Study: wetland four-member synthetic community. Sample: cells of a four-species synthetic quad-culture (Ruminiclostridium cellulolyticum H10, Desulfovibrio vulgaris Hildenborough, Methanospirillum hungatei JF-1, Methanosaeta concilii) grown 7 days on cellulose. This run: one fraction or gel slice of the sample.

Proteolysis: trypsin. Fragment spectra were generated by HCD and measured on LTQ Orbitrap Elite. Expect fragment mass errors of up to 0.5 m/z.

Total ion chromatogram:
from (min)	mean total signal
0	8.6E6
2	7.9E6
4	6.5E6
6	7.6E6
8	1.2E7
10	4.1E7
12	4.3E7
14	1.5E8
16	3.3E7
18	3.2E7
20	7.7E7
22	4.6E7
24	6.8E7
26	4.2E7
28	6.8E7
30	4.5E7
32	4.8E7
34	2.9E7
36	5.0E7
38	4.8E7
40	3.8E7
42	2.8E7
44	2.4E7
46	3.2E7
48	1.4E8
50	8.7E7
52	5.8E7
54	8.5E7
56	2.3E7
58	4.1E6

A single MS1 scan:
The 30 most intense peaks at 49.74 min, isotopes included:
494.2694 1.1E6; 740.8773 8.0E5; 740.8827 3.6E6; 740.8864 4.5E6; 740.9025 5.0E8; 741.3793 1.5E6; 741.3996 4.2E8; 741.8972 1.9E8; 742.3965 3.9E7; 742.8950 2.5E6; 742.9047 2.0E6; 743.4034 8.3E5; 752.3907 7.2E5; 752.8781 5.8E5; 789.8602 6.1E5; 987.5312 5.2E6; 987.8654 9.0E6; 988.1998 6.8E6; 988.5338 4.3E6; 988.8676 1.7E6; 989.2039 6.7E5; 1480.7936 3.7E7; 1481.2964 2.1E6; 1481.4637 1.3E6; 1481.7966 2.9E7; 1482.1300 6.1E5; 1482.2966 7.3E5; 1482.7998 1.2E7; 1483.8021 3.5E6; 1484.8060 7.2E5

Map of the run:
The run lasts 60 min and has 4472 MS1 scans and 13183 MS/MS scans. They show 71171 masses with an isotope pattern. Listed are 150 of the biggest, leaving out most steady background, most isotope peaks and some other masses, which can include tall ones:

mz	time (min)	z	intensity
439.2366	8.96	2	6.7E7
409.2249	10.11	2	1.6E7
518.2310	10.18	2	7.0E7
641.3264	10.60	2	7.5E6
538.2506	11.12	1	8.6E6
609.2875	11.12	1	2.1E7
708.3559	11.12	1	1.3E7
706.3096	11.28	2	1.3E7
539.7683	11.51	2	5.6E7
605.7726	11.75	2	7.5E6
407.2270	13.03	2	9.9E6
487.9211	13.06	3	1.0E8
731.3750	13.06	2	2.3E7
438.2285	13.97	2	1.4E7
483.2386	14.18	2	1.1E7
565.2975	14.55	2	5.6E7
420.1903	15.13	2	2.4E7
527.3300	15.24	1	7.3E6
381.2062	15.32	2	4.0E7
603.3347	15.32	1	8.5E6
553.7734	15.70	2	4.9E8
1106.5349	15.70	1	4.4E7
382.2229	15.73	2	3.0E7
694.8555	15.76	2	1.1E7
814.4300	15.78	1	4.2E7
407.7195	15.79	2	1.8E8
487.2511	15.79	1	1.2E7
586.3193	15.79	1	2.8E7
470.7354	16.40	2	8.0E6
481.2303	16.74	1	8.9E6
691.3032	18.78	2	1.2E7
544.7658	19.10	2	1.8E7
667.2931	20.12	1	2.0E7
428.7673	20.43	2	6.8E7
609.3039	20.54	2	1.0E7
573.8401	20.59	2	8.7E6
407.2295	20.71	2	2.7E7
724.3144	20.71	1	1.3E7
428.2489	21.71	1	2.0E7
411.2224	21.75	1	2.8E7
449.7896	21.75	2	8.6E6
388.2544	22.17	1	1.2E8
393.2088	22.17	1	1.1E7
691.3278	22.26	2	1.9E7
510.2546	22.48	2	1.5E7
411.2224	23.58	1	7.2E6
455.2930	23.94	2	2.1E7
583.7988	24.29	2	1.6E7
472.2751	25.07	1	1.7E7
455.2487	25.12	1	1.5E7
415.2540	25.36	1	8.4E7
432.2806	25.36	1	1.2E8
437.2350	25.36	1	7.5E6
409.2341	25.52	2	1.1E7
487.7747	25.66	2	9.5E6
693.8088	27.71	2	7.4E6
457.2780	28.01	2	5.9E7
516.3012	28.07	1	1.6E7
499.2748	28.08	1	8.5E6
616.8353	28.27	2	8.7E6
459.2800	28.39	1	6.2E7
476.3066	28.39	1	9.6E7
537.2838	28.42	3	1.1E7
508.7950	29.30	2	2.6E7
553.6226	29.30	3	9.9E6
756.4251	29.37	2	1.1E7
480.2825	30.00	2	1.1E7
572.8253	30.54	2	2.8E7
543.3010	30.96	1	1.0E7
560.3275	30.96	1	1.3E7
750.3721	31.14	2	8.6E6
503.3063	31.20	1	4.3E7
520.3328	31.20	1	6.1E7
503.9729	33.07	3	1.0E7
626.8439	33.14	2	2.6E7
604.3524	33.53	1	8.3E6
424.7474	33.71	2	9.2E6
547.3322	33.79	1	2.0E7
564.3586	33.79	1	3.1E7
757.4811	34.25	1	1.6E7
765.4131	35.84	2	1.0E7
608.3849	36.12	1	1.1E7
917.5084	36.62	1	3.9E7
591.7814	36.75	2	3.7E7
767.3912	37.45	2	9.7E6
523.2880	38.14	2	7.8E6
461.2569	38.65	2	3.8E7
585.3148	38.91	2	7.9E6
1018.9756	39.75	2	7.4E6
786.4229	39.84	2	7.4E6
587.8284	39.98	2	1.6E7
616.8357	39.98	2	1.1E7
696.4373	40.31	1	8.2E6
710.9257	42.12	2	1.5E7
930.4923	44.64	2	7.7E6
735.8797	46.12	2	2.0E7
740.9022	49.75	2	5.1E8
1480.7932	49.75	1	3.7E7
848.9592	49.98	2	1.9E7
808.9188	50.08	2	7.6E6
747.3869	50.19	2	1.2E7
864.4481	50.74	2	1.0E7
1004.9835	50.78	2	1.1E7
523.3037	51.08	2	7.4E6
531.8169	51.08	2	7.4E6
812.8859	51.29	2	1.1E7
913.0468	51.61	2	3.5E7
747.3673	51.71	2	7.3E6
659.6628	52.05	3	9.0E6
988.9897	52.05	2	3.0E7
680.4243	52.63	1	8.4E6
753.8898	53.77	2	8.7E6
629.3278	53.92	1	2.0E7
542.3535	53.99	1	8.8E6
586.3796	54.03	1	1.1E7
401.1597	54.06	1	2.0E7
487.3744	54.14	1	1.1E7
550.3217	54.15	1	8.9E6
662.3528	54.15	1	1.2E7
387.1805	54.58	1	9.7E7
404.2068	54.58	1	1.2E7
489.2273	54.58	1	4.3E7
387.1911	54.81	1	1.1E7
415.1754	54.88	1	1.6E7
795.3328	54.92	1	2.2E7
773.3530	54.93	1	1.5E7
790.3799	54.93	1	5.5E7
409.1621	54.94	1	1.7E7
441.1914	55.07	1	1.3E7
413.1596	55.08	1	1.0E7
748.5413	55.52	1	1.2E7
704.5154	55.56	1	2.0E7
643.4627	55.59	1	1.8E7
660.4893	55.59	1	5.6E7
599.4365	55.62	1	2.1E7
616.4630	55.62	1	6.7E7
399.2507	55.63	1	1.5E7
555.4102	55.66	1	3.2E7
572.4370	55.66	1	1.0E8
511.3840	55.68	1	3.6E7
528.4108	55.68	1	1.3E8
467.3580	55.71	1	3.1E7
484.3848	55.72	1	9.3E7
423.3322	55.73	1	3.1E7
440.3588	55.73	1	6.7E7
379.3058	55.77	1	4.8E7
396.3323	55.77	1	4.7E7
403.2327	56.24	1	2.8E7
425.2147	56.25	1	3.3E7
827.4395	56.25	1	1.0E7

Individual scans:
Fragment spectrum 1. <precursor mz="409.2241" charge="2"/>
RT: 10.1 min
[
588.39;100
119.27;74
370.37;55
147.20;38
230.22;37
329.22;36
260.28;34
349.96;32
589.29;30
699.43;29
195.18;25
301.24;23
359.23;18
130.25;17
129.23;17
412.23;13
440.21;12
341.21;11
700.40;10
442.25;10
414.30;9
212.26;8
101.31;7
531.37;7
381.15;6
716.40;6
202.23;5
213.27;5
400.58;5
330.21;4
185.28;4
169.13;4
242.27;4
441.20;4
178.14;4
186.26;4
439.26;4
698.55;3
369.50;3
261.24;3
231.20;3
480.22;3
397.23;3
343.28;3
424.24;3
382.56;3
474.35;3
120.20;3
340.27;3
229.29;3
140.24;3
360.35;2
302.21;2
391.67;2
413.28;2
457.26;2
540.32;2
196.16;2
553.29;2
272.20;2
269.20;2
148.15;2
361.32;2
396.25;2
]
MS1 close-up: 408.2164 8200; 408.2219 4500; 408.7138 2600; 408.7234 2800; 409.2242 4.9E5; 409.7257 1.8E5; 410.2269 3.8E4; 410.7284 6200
Candidates, best first:
1. TQGGDVIK, probability 0.99
Protein: ABC transporter related (Ccel_2909, B8I8A3)
Matched peaks: 147.20 is y1, 260.28 is y2, 359.23 is y3, 474.35 is y4, 531.37 is y5, 588.39 is y6, 716.40 is y7, 230.22 is b2, 129.23 is y1-H2O, 242.27 is y2-H2O, 699.43 is y7-NH3, 212.26 is b2-H2O, 269.20 is b3-H2O, 442.25 is b5-NH3, 540.32 is b6-H2O, 202.23 is a2, 360.35 is y3 isotope, 589.29 is y6 isotope, 700.40 is y7-NH3 isotope

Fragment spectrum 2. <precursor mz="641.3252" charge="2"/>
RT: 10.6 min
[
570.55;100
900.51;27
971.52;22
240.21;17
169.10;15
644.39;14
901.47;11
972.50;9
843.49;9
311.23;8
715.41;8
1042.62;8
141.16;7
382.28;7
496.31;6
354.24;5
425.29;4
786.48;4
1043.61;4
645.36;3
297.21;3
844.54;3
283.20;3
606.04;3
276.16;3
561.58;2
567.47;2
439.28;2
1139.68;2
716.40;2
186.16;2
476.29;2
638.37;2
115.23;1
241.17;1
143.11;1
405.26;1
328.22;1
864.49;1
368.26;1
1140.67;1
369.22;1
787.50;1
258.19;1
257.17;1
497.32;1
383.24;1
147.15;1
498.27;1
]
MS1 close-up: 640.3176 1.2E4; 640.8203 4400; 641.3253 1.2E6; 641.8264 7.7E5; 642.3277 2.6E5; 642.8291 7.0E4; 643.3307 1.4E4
Candidates, best first:
1. AAPAAGGAAPAAEEK, probability 0.99
Protein: Large ribosomal subunit protein bL12 (rplL, B8I5N1)
Matched peaks: 147.15 is y1, 276.16 is y2, 405.26 is y3, 476.29 is y4, 644.39 is y6, 715.41 is y7, 786.48 is y8, 843.49 is y9, 900.51 is y10, 971.52 is y11, 1042.62 is y12, 1139.68 is y13, 570.55 is y13++, 606.04 is y14++, 143.11 is b2, 240.21 is b3, 311.23 is b4, 382.28 is b5, 439.28 is b6, 496.31 is b7, 567.47 is b8, 638.37 is b9, 283.20 is a4, 354.24 is a5, 383.24 is b5 isotope, 497.32 is b7 isotope, 645.36 is y6 isotope, 716.40 is y7 isotope, 787.50 is y8 isotope, 844.54 is y9 isotope, 901.47 is y10 isotope, 972.50 is y11 isotope, 1043.61 is y12 isotope, 1140.67 is y13 isotope

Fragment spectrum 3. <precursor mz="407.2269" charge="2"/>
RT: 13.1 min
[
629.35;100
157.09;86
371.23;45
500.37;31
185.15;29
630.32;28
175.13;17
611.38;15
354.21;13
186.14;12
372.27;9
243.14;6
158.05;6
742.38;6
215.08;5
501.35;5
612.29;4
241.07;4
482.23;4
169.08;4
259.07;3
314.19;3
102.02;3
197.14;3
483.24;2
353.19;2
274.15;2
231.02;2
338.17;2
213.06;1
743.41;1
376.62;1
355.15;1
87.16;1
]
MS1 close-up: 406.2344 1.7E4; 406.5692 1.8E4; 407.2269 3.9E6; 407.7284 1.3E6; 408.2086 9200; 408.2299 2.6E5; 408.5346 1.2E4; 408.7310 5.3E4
Candidates, best first:
1. ALEEPVR, probability 0.99
Protein: Chaperonin GroEL (groEL, B8I5W0)
Matched peaks: 175.13 is y1, 274.15 is y2, 371.23 is y3, 500.37 is y4, 629.35 is y5, 742.38 is y6, 185.15 is b2, 314.19 is b3, 353.19 is y3-H2O, 354.21 is y3-NH3, 482.23 is y4-H2O, 157.09 is a2 or y1-H2O, 611.38 is a6 or y5-H2O, 355.15 is y3-NH3 isotope, 372.27 is y3 isotope, 501.35 is y4 isotope, 630.32 is y5 isotope, 743.41 is y6 isotope

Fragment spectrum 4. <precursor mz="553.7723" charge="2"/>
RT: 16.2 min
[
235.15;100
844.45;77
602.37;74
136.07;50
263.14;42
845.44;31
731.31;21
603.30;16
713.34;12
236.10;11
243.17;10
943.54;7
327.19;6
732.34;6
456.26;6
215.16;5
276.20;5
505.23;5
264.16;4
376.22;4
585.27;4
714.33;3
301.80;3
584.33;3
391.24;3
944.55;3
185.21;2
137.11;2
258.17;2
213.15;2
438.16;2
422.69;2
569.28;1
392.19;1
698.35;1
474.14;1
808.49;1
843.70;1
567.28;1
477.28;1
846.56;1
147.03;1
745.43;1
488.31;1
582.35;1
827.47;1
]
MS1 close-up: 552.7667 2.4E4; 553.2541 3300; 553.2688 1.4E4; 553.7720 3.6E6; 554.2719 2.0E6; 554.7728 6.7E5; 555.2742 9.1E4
Candidates, best first:
1. YVIEPNDEK, probability 0.99
Protein: Extracellular solute-binding protein family 1 (Ccel_2112, B8I424)
Matched peaks: 276.20 is y2, 391.24 is y3, 301.80 is y5++, 731.31 is y6, 844.45 is y7, 263.14 is b2, 376.22 is b3, 258.17 is y2-H2O, 585.27 is y5-NH3, 713.34 is y6-H2O, 698.35 is b6-H2O, 235.15 is a2, 602.37 is y5 or b5, 732.34 is y6 isotope, 845.44 is y7 isotope

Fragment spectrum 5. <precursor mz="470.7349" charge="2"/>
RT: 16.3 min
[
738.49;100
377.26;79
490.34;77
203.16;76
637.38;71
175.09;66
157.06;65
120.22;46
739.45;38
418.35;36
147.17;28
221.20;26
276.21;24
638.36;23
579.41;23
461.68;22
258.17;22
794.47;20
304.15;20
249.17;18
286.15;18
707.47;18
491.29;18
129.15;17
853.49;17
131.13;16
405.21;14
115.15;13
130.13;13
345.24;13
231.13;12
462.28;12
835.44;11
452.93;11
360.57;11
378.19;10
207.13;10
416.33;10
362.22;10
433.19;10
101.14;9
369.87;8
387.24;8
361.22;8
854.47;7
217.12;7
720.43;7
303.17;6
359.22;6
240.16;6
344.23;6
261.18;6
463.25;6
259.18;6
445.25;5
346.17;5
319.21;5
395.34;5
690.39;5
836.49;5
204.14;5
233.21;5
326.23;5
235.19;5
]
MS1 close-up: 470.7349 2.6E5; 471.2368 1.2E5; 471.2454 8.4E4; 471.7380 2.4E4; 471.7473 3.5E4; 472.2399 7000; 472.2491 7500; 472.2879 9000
Candidates, best first:
1. SDTFITEK, probability 0.99
Protein: Stage 0 sporulation protein A homolog (Ccel_1894, B8I399)
Matched peaks: 147.17 is y1, 377.26 is y3, 490.34 is y4, 637.38 is y5, 319.21 is y5++, 738.49 is y6, 369.87 is y6++, 853.49 is y7, 203.16 is b2, 304.15 is b3, 794.47 is b7, 129.15 is y1-H2O, 258.17 is y2-H2O, 359.22 is y3-H2O, 720.43 is y6-H2O, 835.44 is y7-H2O, 286.15 is b3-H2O, 433.19 is b4-H2O, 175.09 is a2, 276.21 is y2 or a3, 461.68 is prec-H2O++, 120.22 is F immonium, 378.19 is y3 isotope, 491.29 is y4 isotope, 638.36 is y5 isotope, 739.45 is y6 isotope, 854.47 is y7 isotope

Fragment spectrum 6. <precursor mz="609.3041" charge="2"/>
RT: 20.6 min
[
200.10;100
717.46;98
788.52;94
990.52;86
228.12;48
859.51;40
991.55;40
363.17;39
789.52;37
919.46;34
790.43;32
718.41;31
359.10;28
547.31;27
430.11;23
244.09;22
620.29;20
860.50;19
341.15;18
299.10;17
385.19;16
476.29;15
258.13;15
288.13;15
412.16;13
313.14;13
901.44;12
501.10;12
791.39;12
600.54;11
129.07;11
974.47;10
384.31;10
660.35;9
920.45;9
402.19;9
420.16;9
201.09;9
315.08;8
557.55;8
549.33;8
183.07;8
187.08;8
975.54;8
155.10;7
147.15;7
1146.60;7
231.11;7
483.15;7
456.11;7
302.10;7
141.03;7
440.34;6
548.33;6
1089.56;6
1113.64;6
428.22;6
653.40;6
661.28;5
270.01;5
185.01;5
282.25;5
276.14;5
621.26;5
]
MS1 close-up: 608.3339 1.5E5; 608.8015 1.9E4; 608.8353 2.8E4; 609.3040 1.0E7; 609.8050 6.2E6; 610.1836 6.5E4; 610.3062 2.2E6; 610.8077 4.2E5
Candidates, best first:
1. AGDDAAGLAISEK, probability 0.99
Protein: Flagellin (Ccel_0102, B8I4D6)
Matched peaks: 147.15 is y1, 276.14 is y2, 363.17 is y3, 476.29 is y4, 547.31 is y5, 660.35 is y6, 717.46 is y7, 788.52 is y8, 859.51 is y9, 974.47 is y10, 1089.56 is y11, 1146.60 is y12, 129.07 is b2, 244.09 is b3, 359.10 is b4, 430.11 is b5, 501.10 is b6, 258.13 is y2-H2O, 341.15 is b4-H2O, 412.16 is b5-H2O, 483.15 is b6-H2O, 653.40 is b8-H2O, 402.19 is a5, 600.54 is prec-H2O++, 548.33 is y5 isotope, 718.41 is y7 isotope, 789.52 is y8 isotope, 860.50 is y9 isotope, 975.54 is y10 isotope

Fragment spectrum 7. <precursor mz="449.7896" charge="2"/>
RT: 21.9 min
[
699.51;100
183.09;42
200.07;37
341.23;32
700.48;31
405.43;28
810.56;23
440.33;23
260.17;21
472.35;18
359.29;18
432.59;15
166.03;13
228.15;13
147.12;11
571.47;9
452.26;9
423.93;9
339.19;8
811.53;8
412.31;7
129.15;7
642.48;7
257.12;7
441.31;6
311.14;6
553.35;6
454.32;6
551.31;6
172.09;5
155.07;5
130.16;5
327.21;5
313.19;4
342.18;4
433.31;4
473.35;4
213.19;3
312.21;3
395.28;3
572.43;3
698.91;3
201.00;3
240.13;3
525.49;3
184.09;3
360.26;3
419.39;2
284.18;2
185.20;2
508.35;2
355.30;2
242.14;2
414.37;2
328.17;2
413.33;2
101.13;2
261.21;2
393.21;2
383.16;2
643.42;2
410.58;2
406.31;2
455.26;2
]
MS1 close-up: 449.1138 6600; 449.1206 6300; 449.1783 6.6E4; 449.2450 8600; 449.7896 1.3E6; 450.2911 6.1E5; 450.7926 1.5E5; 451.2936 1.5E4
Candidates, best first:
1. AQGAVLVLK, probability 0.99
Protein: SLH domain-containing protein (Ccel_3398, B8I1Q1)
Matched peaks: 147.12 is y1, 260.17 is y2, 359.29 is y3, 472.35 is y4, 571.47 is y5, 642.48 is y6, 699.51 is y7, 414.37 is y8++, 200.07 is b2, 257.12 is b3, 328.17 is b4, 129.15 is y1-H2O, 242.14 is y2-H2O, 341.23 is y3-H2O, 454.32 is y4-H2O, 810.56 is y8-NH3, 183.09 is b2-NH3, 240.13 is b3-NH3, 311.14 is b4-NH3, 172.09 is a2, 360.26 is y3 isotope, 473.35 is y4 isotope, 572.43 is y5 isotope, 643.42 is y6 isotope, 700.48 is y7 isotope, 811.53 is y8-NH3 isotope

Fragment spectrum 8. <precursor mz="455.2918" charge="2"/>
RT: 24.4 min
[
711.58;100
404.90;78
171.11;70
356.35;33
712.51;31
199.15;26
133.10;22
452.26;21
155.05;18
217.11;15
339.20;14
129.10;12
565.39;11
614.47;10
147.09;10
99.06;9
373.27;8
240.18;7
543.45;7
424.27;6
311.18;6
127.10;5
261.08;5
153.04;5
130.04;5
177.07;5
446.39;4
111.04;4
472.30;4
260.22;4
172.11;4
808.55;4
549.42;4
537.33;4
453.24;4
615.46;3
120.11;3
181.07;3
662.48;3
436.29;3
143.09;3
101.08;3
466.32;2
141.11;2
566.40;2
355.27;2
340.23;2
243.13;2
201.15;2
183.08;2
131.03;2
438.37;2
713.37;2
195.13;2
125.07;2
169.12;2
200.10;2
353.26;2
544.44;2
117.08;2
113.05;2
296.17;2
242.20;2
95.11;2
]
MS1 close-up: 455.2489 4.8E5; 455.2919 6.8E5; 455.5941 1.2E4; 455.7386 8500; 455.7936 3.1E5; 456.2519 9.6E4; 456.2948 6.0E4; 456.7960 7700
Candidates, best first:
1. TPPAAVLLK, probability 0.99
Protein: Large ribosomal subunit protein uL11 (rplK, B8I5B5)
Matched peaks: 147.09 is y1, 260.22 is y2, 373.27 is y3, 472.30 is y4, 543.45 is y5, 614.47 is y6, 711.58 is y7, 356.35 is y7++, 808.55 is y8, 404.90 is y8++, 199.15 is b2, 296.17 is b3, 438.37 is b5, 537.33 is b6, 129.10 is y1-H2O, 242.20 is y2-H2O, 243.13 is y2-NH3, 355.27 is y3-H2O, 181.07 is b2-H2O, 171.11 is a2, 339.20 is a4, 446.39 is prec-H2O++, 544.44 is y5 isotope, 615.46 is y6 isotope, 712.51 is y7 isotope

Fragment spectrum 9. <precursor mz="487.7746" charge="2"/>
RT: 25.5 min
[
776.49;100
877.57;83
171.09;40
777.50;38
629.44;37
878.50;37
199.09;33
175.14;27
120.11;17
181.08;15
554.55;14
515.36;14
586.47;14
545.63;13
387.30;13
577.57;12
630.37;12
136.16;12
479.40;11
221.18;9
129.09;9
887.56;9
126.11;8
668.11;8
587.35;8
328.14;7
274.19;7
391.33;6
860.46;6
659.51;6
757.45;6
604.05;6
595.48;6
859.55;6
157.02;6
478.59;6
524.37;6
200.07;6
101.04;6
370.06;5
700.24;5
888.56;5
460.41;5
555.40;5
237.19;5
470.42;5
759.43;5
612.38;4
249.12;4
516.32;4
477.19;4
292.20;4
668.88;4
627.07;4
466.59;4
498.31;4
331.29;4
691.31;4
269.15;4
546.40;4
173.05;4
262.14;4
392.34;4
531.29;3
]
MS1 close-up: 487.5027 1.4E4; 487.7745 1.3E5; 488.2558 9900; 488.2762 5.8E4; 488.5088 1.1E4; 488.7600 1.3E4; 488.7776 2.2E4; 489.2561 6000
Candidates, best first:
1. PTFNQLVR, probability 0.99
Protein: Small ribosomal subunit protein uS12 (rpsL, B8I5N5)
Matched peaks: 175.14 is y1, 274.19 is y2, 387.30 is y3, 515.36 is y4, 629.44 is y5, 776.49 is y6, 877.57 is y7, 199.09 is b2, 498.31 is y4-NH3, 612.38 is y5-NH3, 759.43 is y6-NH3, 859.55 is y7-H2O, 860.46 is y7-NH3, 181.08 is b2-H2O, 328.14 is b3-H2O, 171.09 is a2, 120.11 is F immonium, 516.32 is y4 isotope, 630.37 is y5 isotope, 777.50 is y6 isotope, 878.50 is y7 isotope

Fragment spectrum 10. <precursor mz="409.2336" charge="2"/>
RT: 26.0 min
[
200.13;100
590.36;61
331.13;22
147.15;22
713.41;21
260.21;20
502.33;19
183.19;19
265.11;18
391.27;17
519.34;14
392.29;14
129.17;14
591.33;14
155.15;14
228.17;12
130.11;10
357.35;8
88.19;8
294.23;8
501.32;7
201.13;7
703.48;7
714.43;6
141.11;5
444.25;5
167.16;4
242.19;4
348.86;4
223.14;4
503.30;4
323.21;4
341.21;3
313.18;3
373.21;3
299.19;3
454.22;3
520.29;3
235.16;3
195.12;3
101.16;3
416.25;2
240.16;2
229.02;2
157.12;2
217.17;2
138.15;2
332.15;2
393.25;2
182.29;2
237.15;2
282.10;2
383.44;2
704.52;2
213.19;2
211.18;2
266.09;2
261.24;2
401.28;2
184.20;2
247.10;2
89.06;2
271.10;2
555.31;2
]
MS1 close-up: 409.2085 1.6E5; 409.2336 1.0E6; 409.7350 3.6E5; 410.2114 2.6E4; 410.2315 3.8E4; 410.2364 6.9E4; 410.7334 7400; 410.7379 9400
Candidates, best first:
1. NLAQMLK, probability 0.99
Protein: Pyridoxal 5'-phosphate synthase subunit PdxS (pdxS, B8I363)
Matched peaks: 147.15 is y1, 260.21 is y2, 391.27 is y3, 519.34 is y4, 590.36 is y5, 703.48 is y6, 228.17 is b2, 299.19 is b3, 129.17 is y1-H2O, 242.19 is y2-H2O, 501.32 is y4-H2O, 502.33 is y4-NH3, 211.18 is b2-NH3, 282.10 is b3-NH3, 200.13 is a2, 503.30 is y4-NH3 isotope, 520.29 is y4 isotope, 591.33 is y5 isotope, 704.52 is y6 isotope

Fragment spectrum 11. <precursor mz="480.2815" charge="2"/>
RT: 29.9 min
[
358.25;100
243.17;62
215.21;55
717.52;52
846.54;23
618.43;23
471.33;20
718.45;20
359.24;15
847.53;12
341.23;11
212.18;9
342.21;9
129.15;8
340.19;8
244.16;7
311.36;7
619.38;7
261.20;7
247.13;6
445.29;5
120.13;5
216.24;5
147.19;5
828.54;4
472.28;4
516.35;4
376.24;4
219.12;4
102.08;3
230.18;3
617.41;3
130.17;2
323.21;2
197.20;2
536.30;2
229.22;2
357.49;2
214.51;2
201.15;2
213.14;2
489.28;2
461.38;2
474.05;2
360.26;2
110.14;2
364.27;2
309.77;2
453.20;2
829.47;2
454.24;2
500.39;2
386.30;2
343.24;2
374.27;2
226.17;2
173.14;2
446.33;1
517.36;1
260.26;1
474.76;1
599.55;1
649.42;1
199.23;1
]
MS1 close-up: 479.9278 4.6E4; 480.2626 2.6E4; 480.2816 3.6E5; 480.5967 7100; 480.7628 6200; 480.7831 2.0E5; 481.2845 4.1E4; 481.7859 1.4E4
Candidates, best first:
1. IEVFLPNK, probability 0.99
Protein: Peptidase S1 and S6 chymotrypsin/Hap (Ccel_1890, B8I395)
Matched peaks: 147.19 is y1, 261.20 is y2, 358.25 is y3, 618.43 is y5, 717.52 is y6, 846.54 is y7, 243.17 is b2, 342.21 is b3, 489.28 is b4, 129.15 is y1-H2O, 340.19 is y3-H2O, 341.23 is y3-NH3, 828.54 is y7-H2O, 215.21 is a2, 120.13 is F immonium, 359.24 is y3 isotope, 619.38 is y5 isotope, 718.45 is y6 isotope, 847.53 is y7 isotope

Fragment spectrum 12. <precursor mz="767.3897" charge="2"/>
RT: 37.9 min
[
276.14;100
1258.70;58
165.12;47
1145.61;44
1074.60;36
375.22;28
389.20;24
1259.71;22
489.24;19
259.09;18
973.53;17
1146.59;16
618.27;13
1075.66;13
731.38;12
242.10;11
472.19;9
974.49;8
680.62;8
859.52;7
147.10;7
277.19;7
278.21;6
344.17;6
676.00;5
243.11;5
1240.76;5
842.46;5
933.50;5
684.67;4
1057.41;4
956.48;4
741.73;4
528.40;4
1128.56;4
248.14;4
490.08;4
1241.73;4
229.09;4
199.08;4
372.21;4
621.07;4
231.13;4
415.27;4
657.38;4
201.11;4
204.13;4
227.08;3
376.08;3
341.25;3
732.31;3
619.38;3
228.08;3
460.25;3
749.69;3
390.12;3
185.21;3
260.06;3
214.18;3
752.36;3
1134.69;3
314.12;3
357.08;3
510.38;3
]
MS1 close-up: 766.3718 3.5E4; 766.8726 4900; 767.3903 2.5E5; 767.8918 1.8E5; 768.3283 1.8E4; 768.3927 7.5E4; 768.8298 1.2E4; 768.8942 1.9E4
Candidates, best first:
1. FQLATNQLENPMK, probability 0.99
Protein: Large ribosomal subunit protein uL29 (rpmC, B8I7Y7)
Matched peaks: 147.10 is y1, 278.21 is y2, 375.22 is y3, 489.24 is y4, 618.27 is y5, 731.38 is y6, 859.52 is y7, 973.53 is y8, 1074.60 is y9, 1145.61 is y10, 1258.70 is y11, 276.14 is b2, 389.20 is b3, 460.25 is b4, 472.19 is y4-NH3, 842.46 is y7-NH3, 956.48 is y8-NH3, 1128.56 is y10-NH3, 259.09 is b2-NH3, 372.21 is b3-NH3, 657.38 is b6-H2O, 248.14 is a2, 376.08 is y3 isotope, 390.12 is b3 isotope, 490.08 is y4 isotope, 619.38 is y5 isotope, 732.31 is y6 isotope, 974.49 is y8 isotope, 1075.66 is y9 isotope, 1146.59 is y10 isotope, 1259.71 is y11 isotope

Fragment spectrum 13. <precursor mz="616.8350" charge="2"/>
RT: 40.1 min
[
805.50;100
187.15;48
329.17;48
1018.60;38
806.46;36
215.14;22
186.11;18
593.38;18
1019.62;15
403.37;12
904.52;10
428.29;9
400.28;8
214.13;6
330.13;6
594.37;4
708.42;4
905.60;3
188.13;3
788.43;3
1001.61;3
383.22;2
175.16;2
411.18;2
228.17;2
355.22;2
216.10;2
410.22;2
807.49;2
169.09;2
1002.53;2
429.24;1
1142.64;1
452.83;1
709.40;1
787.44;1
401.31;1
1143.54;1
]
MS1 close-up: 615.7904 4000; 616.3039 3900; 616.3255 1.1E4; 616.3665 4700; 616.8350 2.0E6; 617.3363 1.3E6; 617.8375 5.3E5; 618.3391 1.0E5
Candidates, best first:
1. TINVPDGFTLR, probability 0.99
Protein: Uncharacterized protein (Ccel_2201, B8I4N9)
Matched peaks: 175.16 is y1, 593.38 is y5, 708.42 is y6, 805.50 is y7, 403.37 is y7++, 904.52 is y8, 1018.60 is y9, 215.14 is b2, 329.17 is b3, 428.29 is b4, 787.44 is y7-H2O, 788.43 is y7-NH3, 1001.61 is y9-NH3, 411.18 is b4-NH3, 187.15 is a2, 400.28 is a4, 429.24 is b4 isotope, 594.37 is y5 isotope, 709.40 is y6 isotope, 806.46 is y7 isotope, 905.60 is y8 isotope, 1002.53 is y9-NH3 isotope, 1019.62 is y9 isotope

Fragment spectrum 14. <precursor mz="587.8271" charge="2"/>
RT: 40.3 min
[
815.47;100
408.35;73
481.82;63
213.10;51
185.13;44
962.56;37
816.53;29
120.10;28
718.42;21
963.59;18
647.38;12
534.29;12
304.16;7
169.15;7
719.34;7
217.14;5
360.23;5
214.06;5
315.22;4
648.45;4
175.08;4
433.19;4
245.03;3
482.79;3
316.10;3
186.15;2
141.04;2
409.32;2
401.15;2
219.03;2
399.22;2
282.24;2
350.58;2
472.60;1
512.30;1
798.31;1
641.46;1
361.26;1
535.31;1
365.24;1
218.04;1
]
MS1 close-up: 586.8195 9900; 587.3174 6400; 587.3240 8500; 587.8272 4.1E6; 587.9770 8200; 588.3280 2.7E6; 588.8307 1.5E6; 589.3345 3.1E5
Candidates, best first:
1. LVFPALTEER, probability 0.99
Protein: Ribosome-recycling factor (frr, B8I6D5)
Matched peaks: 175.08 is y1, 304.16 is y2, 433.19 is y3, 534.29 is y4, 647.38 is y5, 718.42 is y6, 815.47 is y7, 408.35 is y7++, 962.56 is y8, 481.82 is y8++, 213.10 is b2, 360.23 is b3, 641.46 is b6, 315.22 is y5-H2O++, 185.13 is a2, 120.10 is F immonium, 361.26 is b3 isotope, 535.31 is y4 isotope, 648.45 is y5 isotope, 719.34 is y6 isotope, 816.53 is y7 isotope, 963.59 is y8 isotope

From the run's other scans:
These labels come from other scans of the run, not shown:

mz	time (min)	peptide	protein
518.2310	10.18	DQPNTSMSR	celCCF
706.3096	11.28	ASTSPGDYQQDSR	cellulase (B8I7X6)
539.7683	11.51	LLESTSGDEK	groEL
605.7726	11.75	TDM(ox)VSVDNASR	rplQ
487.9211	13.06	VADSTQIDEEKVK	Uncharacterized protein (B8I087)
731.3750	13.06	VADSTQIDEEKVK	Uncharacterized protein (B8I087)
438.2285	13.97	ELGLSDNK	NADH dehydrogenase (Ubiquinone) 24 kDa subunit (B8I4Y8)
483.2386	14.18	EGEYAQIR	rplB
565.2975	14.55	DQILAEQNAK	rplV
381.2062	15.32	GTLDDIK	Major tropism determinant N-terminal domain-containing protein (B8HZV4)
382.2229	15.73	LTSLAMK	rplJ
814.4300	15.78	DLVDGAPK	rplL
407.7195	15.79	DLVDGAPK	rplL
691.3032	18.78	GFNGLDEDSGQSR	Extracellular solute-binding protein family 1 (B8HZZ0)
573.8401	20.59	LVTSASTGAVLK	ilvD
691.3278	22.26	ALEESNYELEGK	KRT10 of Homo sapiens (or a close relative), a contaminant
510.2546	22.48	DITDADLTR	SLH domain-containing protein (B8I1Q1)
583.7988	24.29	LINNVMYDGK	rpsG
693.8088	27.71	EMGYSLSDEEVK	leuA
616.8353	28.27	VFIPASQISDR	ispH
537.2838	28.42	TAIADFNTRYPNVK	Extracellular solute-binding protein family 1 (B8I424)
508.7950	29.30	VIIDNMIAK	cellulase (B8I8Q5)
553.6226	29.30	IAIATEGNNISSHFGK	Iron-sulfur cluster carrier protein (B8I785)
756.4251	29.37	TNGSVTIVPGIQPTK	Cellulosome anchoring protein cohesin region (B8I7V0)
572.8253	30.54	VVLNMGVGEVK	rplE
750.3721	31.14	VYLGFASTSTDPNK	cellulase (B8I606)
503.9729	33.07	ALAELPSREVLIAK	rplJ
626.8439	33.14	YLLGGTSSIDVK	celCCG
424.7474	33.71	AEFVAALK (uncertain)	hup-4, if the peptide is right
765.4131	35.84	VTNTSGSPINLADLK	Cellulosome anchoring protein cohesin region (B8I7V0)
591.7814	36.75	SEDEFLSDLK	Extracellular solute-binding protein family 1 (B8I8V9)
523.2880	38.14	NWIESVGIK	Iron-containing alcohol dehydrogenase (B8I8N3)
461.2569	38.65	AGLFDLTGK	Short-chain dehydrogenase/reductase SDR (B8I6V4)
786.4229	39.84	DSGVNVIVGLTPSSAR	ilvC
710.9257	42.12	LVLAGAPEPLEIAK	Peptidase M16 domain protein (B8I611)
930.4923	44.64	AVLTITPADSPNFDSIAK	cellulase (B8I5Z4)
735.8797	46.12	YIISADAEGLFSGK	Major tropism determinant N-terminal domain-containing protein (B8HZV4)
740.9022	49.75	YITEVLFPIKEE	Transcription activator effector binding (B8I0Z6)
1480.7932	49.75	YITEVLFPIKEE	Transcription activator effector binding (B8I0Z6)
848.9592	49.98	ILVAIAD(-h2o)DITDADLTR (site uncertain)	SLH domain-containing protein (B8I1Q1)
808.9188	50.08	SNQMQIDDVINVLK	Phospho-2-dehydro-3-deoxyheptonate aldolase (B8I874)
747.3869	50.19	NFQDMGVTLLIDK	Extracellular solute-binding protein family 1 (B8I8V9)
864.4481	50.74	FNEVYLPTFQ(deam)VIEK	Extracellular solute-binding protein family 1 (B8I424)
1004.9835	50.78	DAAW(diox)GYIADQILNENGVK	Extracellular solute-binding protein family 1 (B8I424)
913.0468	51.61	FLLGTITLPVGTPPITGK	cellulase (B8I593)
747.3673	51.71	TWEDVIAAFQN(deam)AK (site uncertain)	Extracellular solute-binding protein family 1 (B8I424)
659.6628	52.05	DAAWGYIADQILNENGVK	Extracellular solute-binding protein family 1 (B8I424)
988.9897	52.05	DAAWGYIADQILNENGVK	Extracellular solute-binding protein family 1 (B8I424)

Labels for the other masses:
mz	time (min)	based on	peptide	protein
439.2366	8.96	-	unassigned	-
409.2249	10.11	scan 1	TQGGDVIK	ABC transporter related (B8I8A3)
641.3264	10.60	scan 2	AAPAAGGAAPAAEEK	rplL
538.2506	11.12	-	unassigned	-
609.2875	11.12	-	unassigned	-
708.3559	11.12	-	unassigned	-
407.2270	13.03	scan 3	ALEEPVR	groEL
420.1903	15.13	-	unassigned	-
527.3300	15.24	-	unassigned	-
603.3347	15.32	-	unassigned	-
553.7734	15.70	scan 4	YVIEPNDEK	Extracellular solute-binding protein family 1 (B8I424)
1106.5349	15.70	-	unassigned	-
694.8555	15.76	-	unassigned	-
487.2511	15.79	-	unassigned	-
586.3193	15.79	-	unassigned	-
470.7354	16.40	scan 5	SDTFITEK	Stage 0 sporulation protein A homolog (B8I399)
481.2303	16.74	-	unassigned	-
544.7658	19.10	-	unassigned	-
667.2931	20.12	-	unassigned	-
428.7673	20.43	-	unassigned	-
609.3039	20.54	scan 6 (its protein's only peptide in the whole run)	AGDDAAGLAISEK	Flagellin (B8I4D6) (rests on one peptide)
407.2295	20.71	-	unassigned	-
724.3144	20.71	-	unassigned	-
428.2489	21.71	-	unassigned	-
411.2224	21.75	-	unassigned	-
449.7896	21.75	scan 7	AQGAVLVLK	SLH domain-containing protein (B8I1Q1)
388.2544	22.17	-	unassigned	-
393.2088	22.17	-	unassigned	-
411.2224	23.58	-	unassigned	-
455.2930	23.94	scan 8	TPPAAVLLK	rplK
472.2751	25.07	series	probably an ethoxylated polymer, in a series with steps of C2H4O	-
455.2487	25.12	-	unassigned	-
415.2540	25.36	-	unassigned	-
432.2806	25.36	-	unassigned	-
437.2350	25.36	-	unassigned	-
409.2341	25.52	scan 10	NLAQMLK	pdxS
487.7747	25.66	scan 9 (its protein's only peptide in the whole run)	PTFNQLVR	rpsL (rests on one peptide)
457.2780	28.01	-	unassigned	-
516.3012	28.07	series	probably an ethoxylated polymer, in a series with steps of C2H4O	-
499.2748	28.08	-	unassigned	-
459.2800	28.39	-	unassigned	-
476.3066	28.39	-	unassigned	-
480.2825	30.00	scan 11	IEVFLPNK	Peptidase S1 and S6 chymotrypsin/Hap (B8I395)
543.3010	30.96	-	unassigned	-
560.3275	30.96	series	probably an ethoxylated polymer, in a series with steps of C2H4O	-
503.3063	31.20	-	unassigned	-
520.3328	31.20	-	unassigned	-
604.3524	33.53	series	probably an ethoxylated polymer, in a series with steps of C2H4O	-
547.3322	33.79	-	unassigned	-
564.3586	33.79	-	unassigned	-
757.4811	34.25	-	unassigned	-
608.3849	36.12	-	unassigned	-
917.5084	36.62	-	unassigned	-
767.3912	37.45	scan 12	FQLATNQLENPMK	rpmC
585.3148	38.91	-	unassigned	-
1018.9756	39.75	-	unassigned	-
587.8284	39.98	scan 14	LVFPALTEER	frr
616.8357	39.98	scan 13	TINVPDGFTLR	Uncharacterized protein (B8I4N9)
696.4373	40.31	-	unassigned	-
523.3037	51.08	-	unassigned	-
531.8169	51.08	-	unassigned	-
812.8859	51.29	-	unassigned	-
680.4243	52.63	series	probably an ethoxylated polymer, in a series with steps of C2H4O	-
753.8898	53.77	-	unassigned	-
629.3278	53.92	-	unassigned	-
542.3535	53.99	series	probably an ethoxylated polymer, in a series with steps of C2H4O	-
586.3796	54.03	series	probably an ethoxylated polymer, in a series with steps of C2H4O	-
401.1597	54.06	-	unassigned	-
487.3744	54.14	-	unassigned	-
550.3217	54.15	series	probably an ethoxylated polymer, in a series with steps of C2H4O	-
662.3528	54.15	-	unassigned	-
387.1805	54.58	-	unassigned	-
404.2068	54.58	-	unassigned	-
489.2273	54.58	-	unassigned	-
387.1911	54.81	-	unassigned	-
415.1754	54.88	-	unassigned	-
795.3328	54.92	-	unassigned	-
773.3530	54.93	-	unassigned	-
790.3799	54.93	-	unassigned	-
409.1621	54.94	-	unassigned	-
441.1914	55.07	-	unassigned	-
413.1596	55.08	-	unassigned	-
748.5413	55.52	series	probably an ethoxylated polymer, in a series with steps of C2H4O	-
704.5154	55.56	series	probably an ethoxylated polymer, in a series with steps of C2H4O	-
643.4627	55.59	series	probably an ethoxylated polymer, in a series with steps of C2H4O	-
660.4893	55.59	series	probably an ethoxylated polymer, in a series with steps of C2H4O	-
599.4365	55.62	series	probably an ethoxylated polymer, in a series with steps of C2H4O	-
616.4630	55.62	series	probably an ethoxylated polymer, in a series with steps of C2H4O	-
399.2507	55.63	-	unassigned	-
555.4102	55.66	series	probably an ethoxylated polymer, in a series with steps of C2H4O	-
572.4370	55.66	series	probably an ethoxylated polymer, in a series with steps of C2H4O	-
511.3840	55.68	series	probably an ethoxylated polymer, in a series with steps of C2H4O	-
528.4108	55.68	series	probably an ethoxylated polymer, in a series with steps of C2H4O	-
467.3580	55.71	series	probably an ethoxylated polymer, in a series with steps of C2H4O	-
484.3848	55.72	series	probably an ethoxylated polymer, in a series with steps of C2H4O	-
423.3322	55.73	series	probably an ethoxylated polymer, in a series with steps of C2H4O	-
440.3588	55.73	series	probably an ethoxylated polymer, in a series with steps of C2H4O	-
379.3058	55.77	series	probably an ethoxylated polymer, in a series with steps of C2H4O	-
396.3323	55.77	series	probably an ethoxylated polymer, in a series with steps of C2H4O	-
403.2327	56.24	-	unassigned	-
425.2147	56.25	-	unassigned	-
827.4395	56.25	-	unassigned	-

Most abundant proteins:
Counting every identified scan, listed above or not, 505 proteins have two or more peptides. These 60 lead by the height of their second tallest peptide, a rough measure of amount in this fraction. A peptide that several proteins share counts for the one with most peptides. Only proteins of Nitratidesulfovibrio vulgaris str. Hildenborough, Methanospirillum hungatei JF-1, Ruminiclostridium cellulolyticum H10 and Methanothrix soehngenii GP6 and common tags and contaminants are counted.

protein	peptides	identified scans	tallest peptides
Extracellular solute-binding protein family 1 (Ccel_2112, B8I424)	49	300	4.9E8 3.0E7 1.1E7
Major tropism determinant N-terminal domain-containing protein (Ccel_1095, B8HZV4)	18	68	4.0E7 2.0E7 3.1E6
SLH domain-containing protein (Ccel_3398, B8I1Q1)	81	232	1.9E7 1.5E7 8.6E6
Extracellular solute-binding protein family 1 (Ccel_2997, B8I8V9)	15	63	3.7E7 1.2E7 2.2E6
Cellulosome anchoring protein cohesin region (Ccel_0728, B8I7V0)	40	82	1.1E7 1.0E7 1.4E6
Large ribosomal subunit protein uL10 (rplJ, B8I5N0)	11	41	3.0E7 1.0E7 1.8E6
Chaperonin GroEL (groEL, B8I5W0)	18	47	5.6E7 9.9E6 3.3E6
Large ribosomal subunit protein bL12 (rplL, B8I5N1)	9	32	1.8E8 7.5E6 7.9E5
Endoglucanase F (celCCF, P37698)	31	160	7.0E7 6.4E6 5.6E6
Iron-containing alcohol dehydrogenase (Ccel_0894, B8I8N3)	12	26	7.8E6 6.3E6 7.8E5
Phospho-2-dehydro-3-deoxyheptonate aldolase (Ccel_2880, B8I874)	4	19	7.6E6 6.0E6 2.7E5
Small ribosomal subunit protein uS7 (rpsG, B8I5N6)	4	45	1.6E7 5.8E6 5.3E5
Extracellular solute-binding protein family 1 (Ccel_0145, B8I4H9)	10	24	8.5E6 5.5E6 4.3E5
Uncharacterized protein (Ccel_3122, B8I087)	9	31	1.0E8 5.3E6 1.0E6
Endoglucanase G (celCCG, P37700)	17	72	2.6E7 5.2E6 2.7E6
4-hydroxy-3-methylbut-2-enyl diphosphate reductase (ispH, B8I2T6)	5	10	8.7E6 4.9E6 1.1E6
cellulase (Ccel_0755, B8I7X6)	4	16	1.3E7 4.6E6 2.6E5
Glucanase (Ccel_0732, B8I7V4)	47	425	6.8E6 4.5E6 3.9E6
2-isopropylmalate synthase (leuA, B8I1T7)	8	45	7.4E6 4.3E6 3.2E6
Uncharacterized protein (Ccel_0835, B8I8H9)	17	39	5.2E6 4.3E6 1.5E6
Elongation factor Ts (tsf, B8I6D3)	7	31	6.8E6 4.1E6 7.7E4
Kelch repeat protein (Ccel_0108, B8I4E2)	20	55	4.7E6 4.0E6 3.3E6
Elongation factor G (fusA, B8I5N7)	5	19	5.3E6 3.6E6 1.8E6
Dihydroxy-acid dehydratase (ilvD, B8I5A9)	6	18	8.7E6 3.4E6 3.8E5
Ribosome-recycling factor (frr, B8I6D5)	11	25	1.6E7 3.0E6 8.0E5
cellulase (Ccel_0428, B8I5Z4)	9	27	7.7E6 2.5E6 1.9E6
Peptidase C39-like domain-containing protein (Ccel_2796, B8I7M2)	7	22	6.4E6 2.5E6 3.5E5
L-lactate dehydrogenase (ldh, B8I4H1)	5	11	4.1E6 2.4E6 1.1E5
ABC transporter related (Ccel_2909, B8I8A3)	13	81	1.6E7 2.3E6 1.1E6
Carbohydrate-binding family 9 (Ccel_3463, B8I288)	7	13	2.7E6 2.3E6 8.8E5
cellulase (Ccel_0417, B8I5Y4)	4	8	2.8E6 2.3E6 8.3E4
cellulase (Ccel_1060, B8I9G0)	8	10	3.3E6 2.2E6 3.7E5
Signal peptidase I (Ccel_2462, B8I626)	3	28	3.0E6 2.0E6 1.7E6
PpiC-type peptidyl-prolyl cis-trans isomerase (Ccel_0751, B8I7X2)	6	20	2.3E6 2.0E6 1.5E6
Uncharacterized protein (Ccel_0297, B8I5A4)	6	13	3.5E6 2.0E6 1.1E6
Transcription activator effector binding (Ccel_3263, B8I0Z6)	9	53	5.1E8 1.9E6 6.4E5
Riboflavin biosynthesis protein RibBA (ribBA, B8I3K8)	5	15	3.1E6 1.9E6 3.6E5
Methyl-accepting chemotaxis sensory transducer (Ccel_3226, B8I0W0)	5	9	3.6E6 1.9E6 5.0E4
Histone family protein DNA-binding protein (Ccel_2424, B8I5L8)	9	23	2.4E6 1.8E6 1.6E6
Elongation factor Tu (tuf, B8I5N8)	24	65	6.2E6 1.7E6 1.2E6
Endo-1,4-beta-xylanase (Ccel_0750, B8I7X1)	18	53	6.1E6 1.7E6 1.2E6
ATP-dependent 6-phosphofructokinase (pfkA, B8I6U8)	6	27	2.7E6 1.7E6 1.5E6
Peptidase M16 domain protein (Ccel_2447, B8I611)	10	22	1.5E7 1.7E6 4.9E5
Peptidase domain protein (Ccel_2583, B8I6R9)	14	46	1.6E6 1.6E6 8.3E5
3-isopropylmalate dehydratase large subunit (leuC, B8I4G0)	7	39	2.3E6 1.6E6 2.7E5
Ketol-acid reductoisomerase (NADP(+)) (ilvC, B8I1T8)	8	37	7.4E6 1.5E6 5.3E5
Pyruvate:ferredoxin oxidoreductase (Ccel_0016, B8I3S7)	12	30	1.9E6 1.5E6 6.1E5
Large ribosomal subunit protein uL2 (rplB, B8I7Y2)	8	28	1.1E7 1.5E6 1.4E6
S-adenosylmethionine synthase (metK, B8I4C1)	12	25	1.5E6 1.4E6 1.2E6
Peptidase C45 acyl-coenzyme A:6-aminopenicillanic acid acyl-transferase (Ccel_3232, B8I0W6)	13	83	3.4E6 1.3E6 1.2E6
cellulase (Ccel_0286, B8I593)	14	36	3.5E7 1.3E6 6.2E5
Keratin, type II cytoskeletal 1 (KRT1, P04264, Homo sapiens), a common contaminant	8	24	1.5E6 1.3E6 1.1E6
Large ribosomal subunit protein uL23 (rplW, B8I7Y1)	2	21	3.7E6 1.3E6
Uncharacterized protein (Ccel_1064, B8HZS3)	3	6	3.4E6 1.3E6 1.1E5
Pyruvate:ferredoxin oxidoreductase (Ccel_1164, B8I021)	7	20	1.5E6 1.2E6 6.2E5
Probable pectate lyase C (Ccel_2243, B8I4T1)	9	19	1.7E6 1.2E6 9.6E5
Propeptide PepSY amd peptidase M4 (Ccel_1339, B8I195)	7	19	6.2E6 1.2E6 5.8E5
Na-Ca exchanger/integrin-beta4 (Ccel_2489, B8I652)	7	10	2.3E6 1.2E6 3.2E5
Nitroreductase (Ccel_2494, B8I657)	4	7	3.7E6 1.2E6 5.0E4
ATP synthase gamma chain (atpG, B8I578)	4	5	2.5E6 1.2E6 6.6E5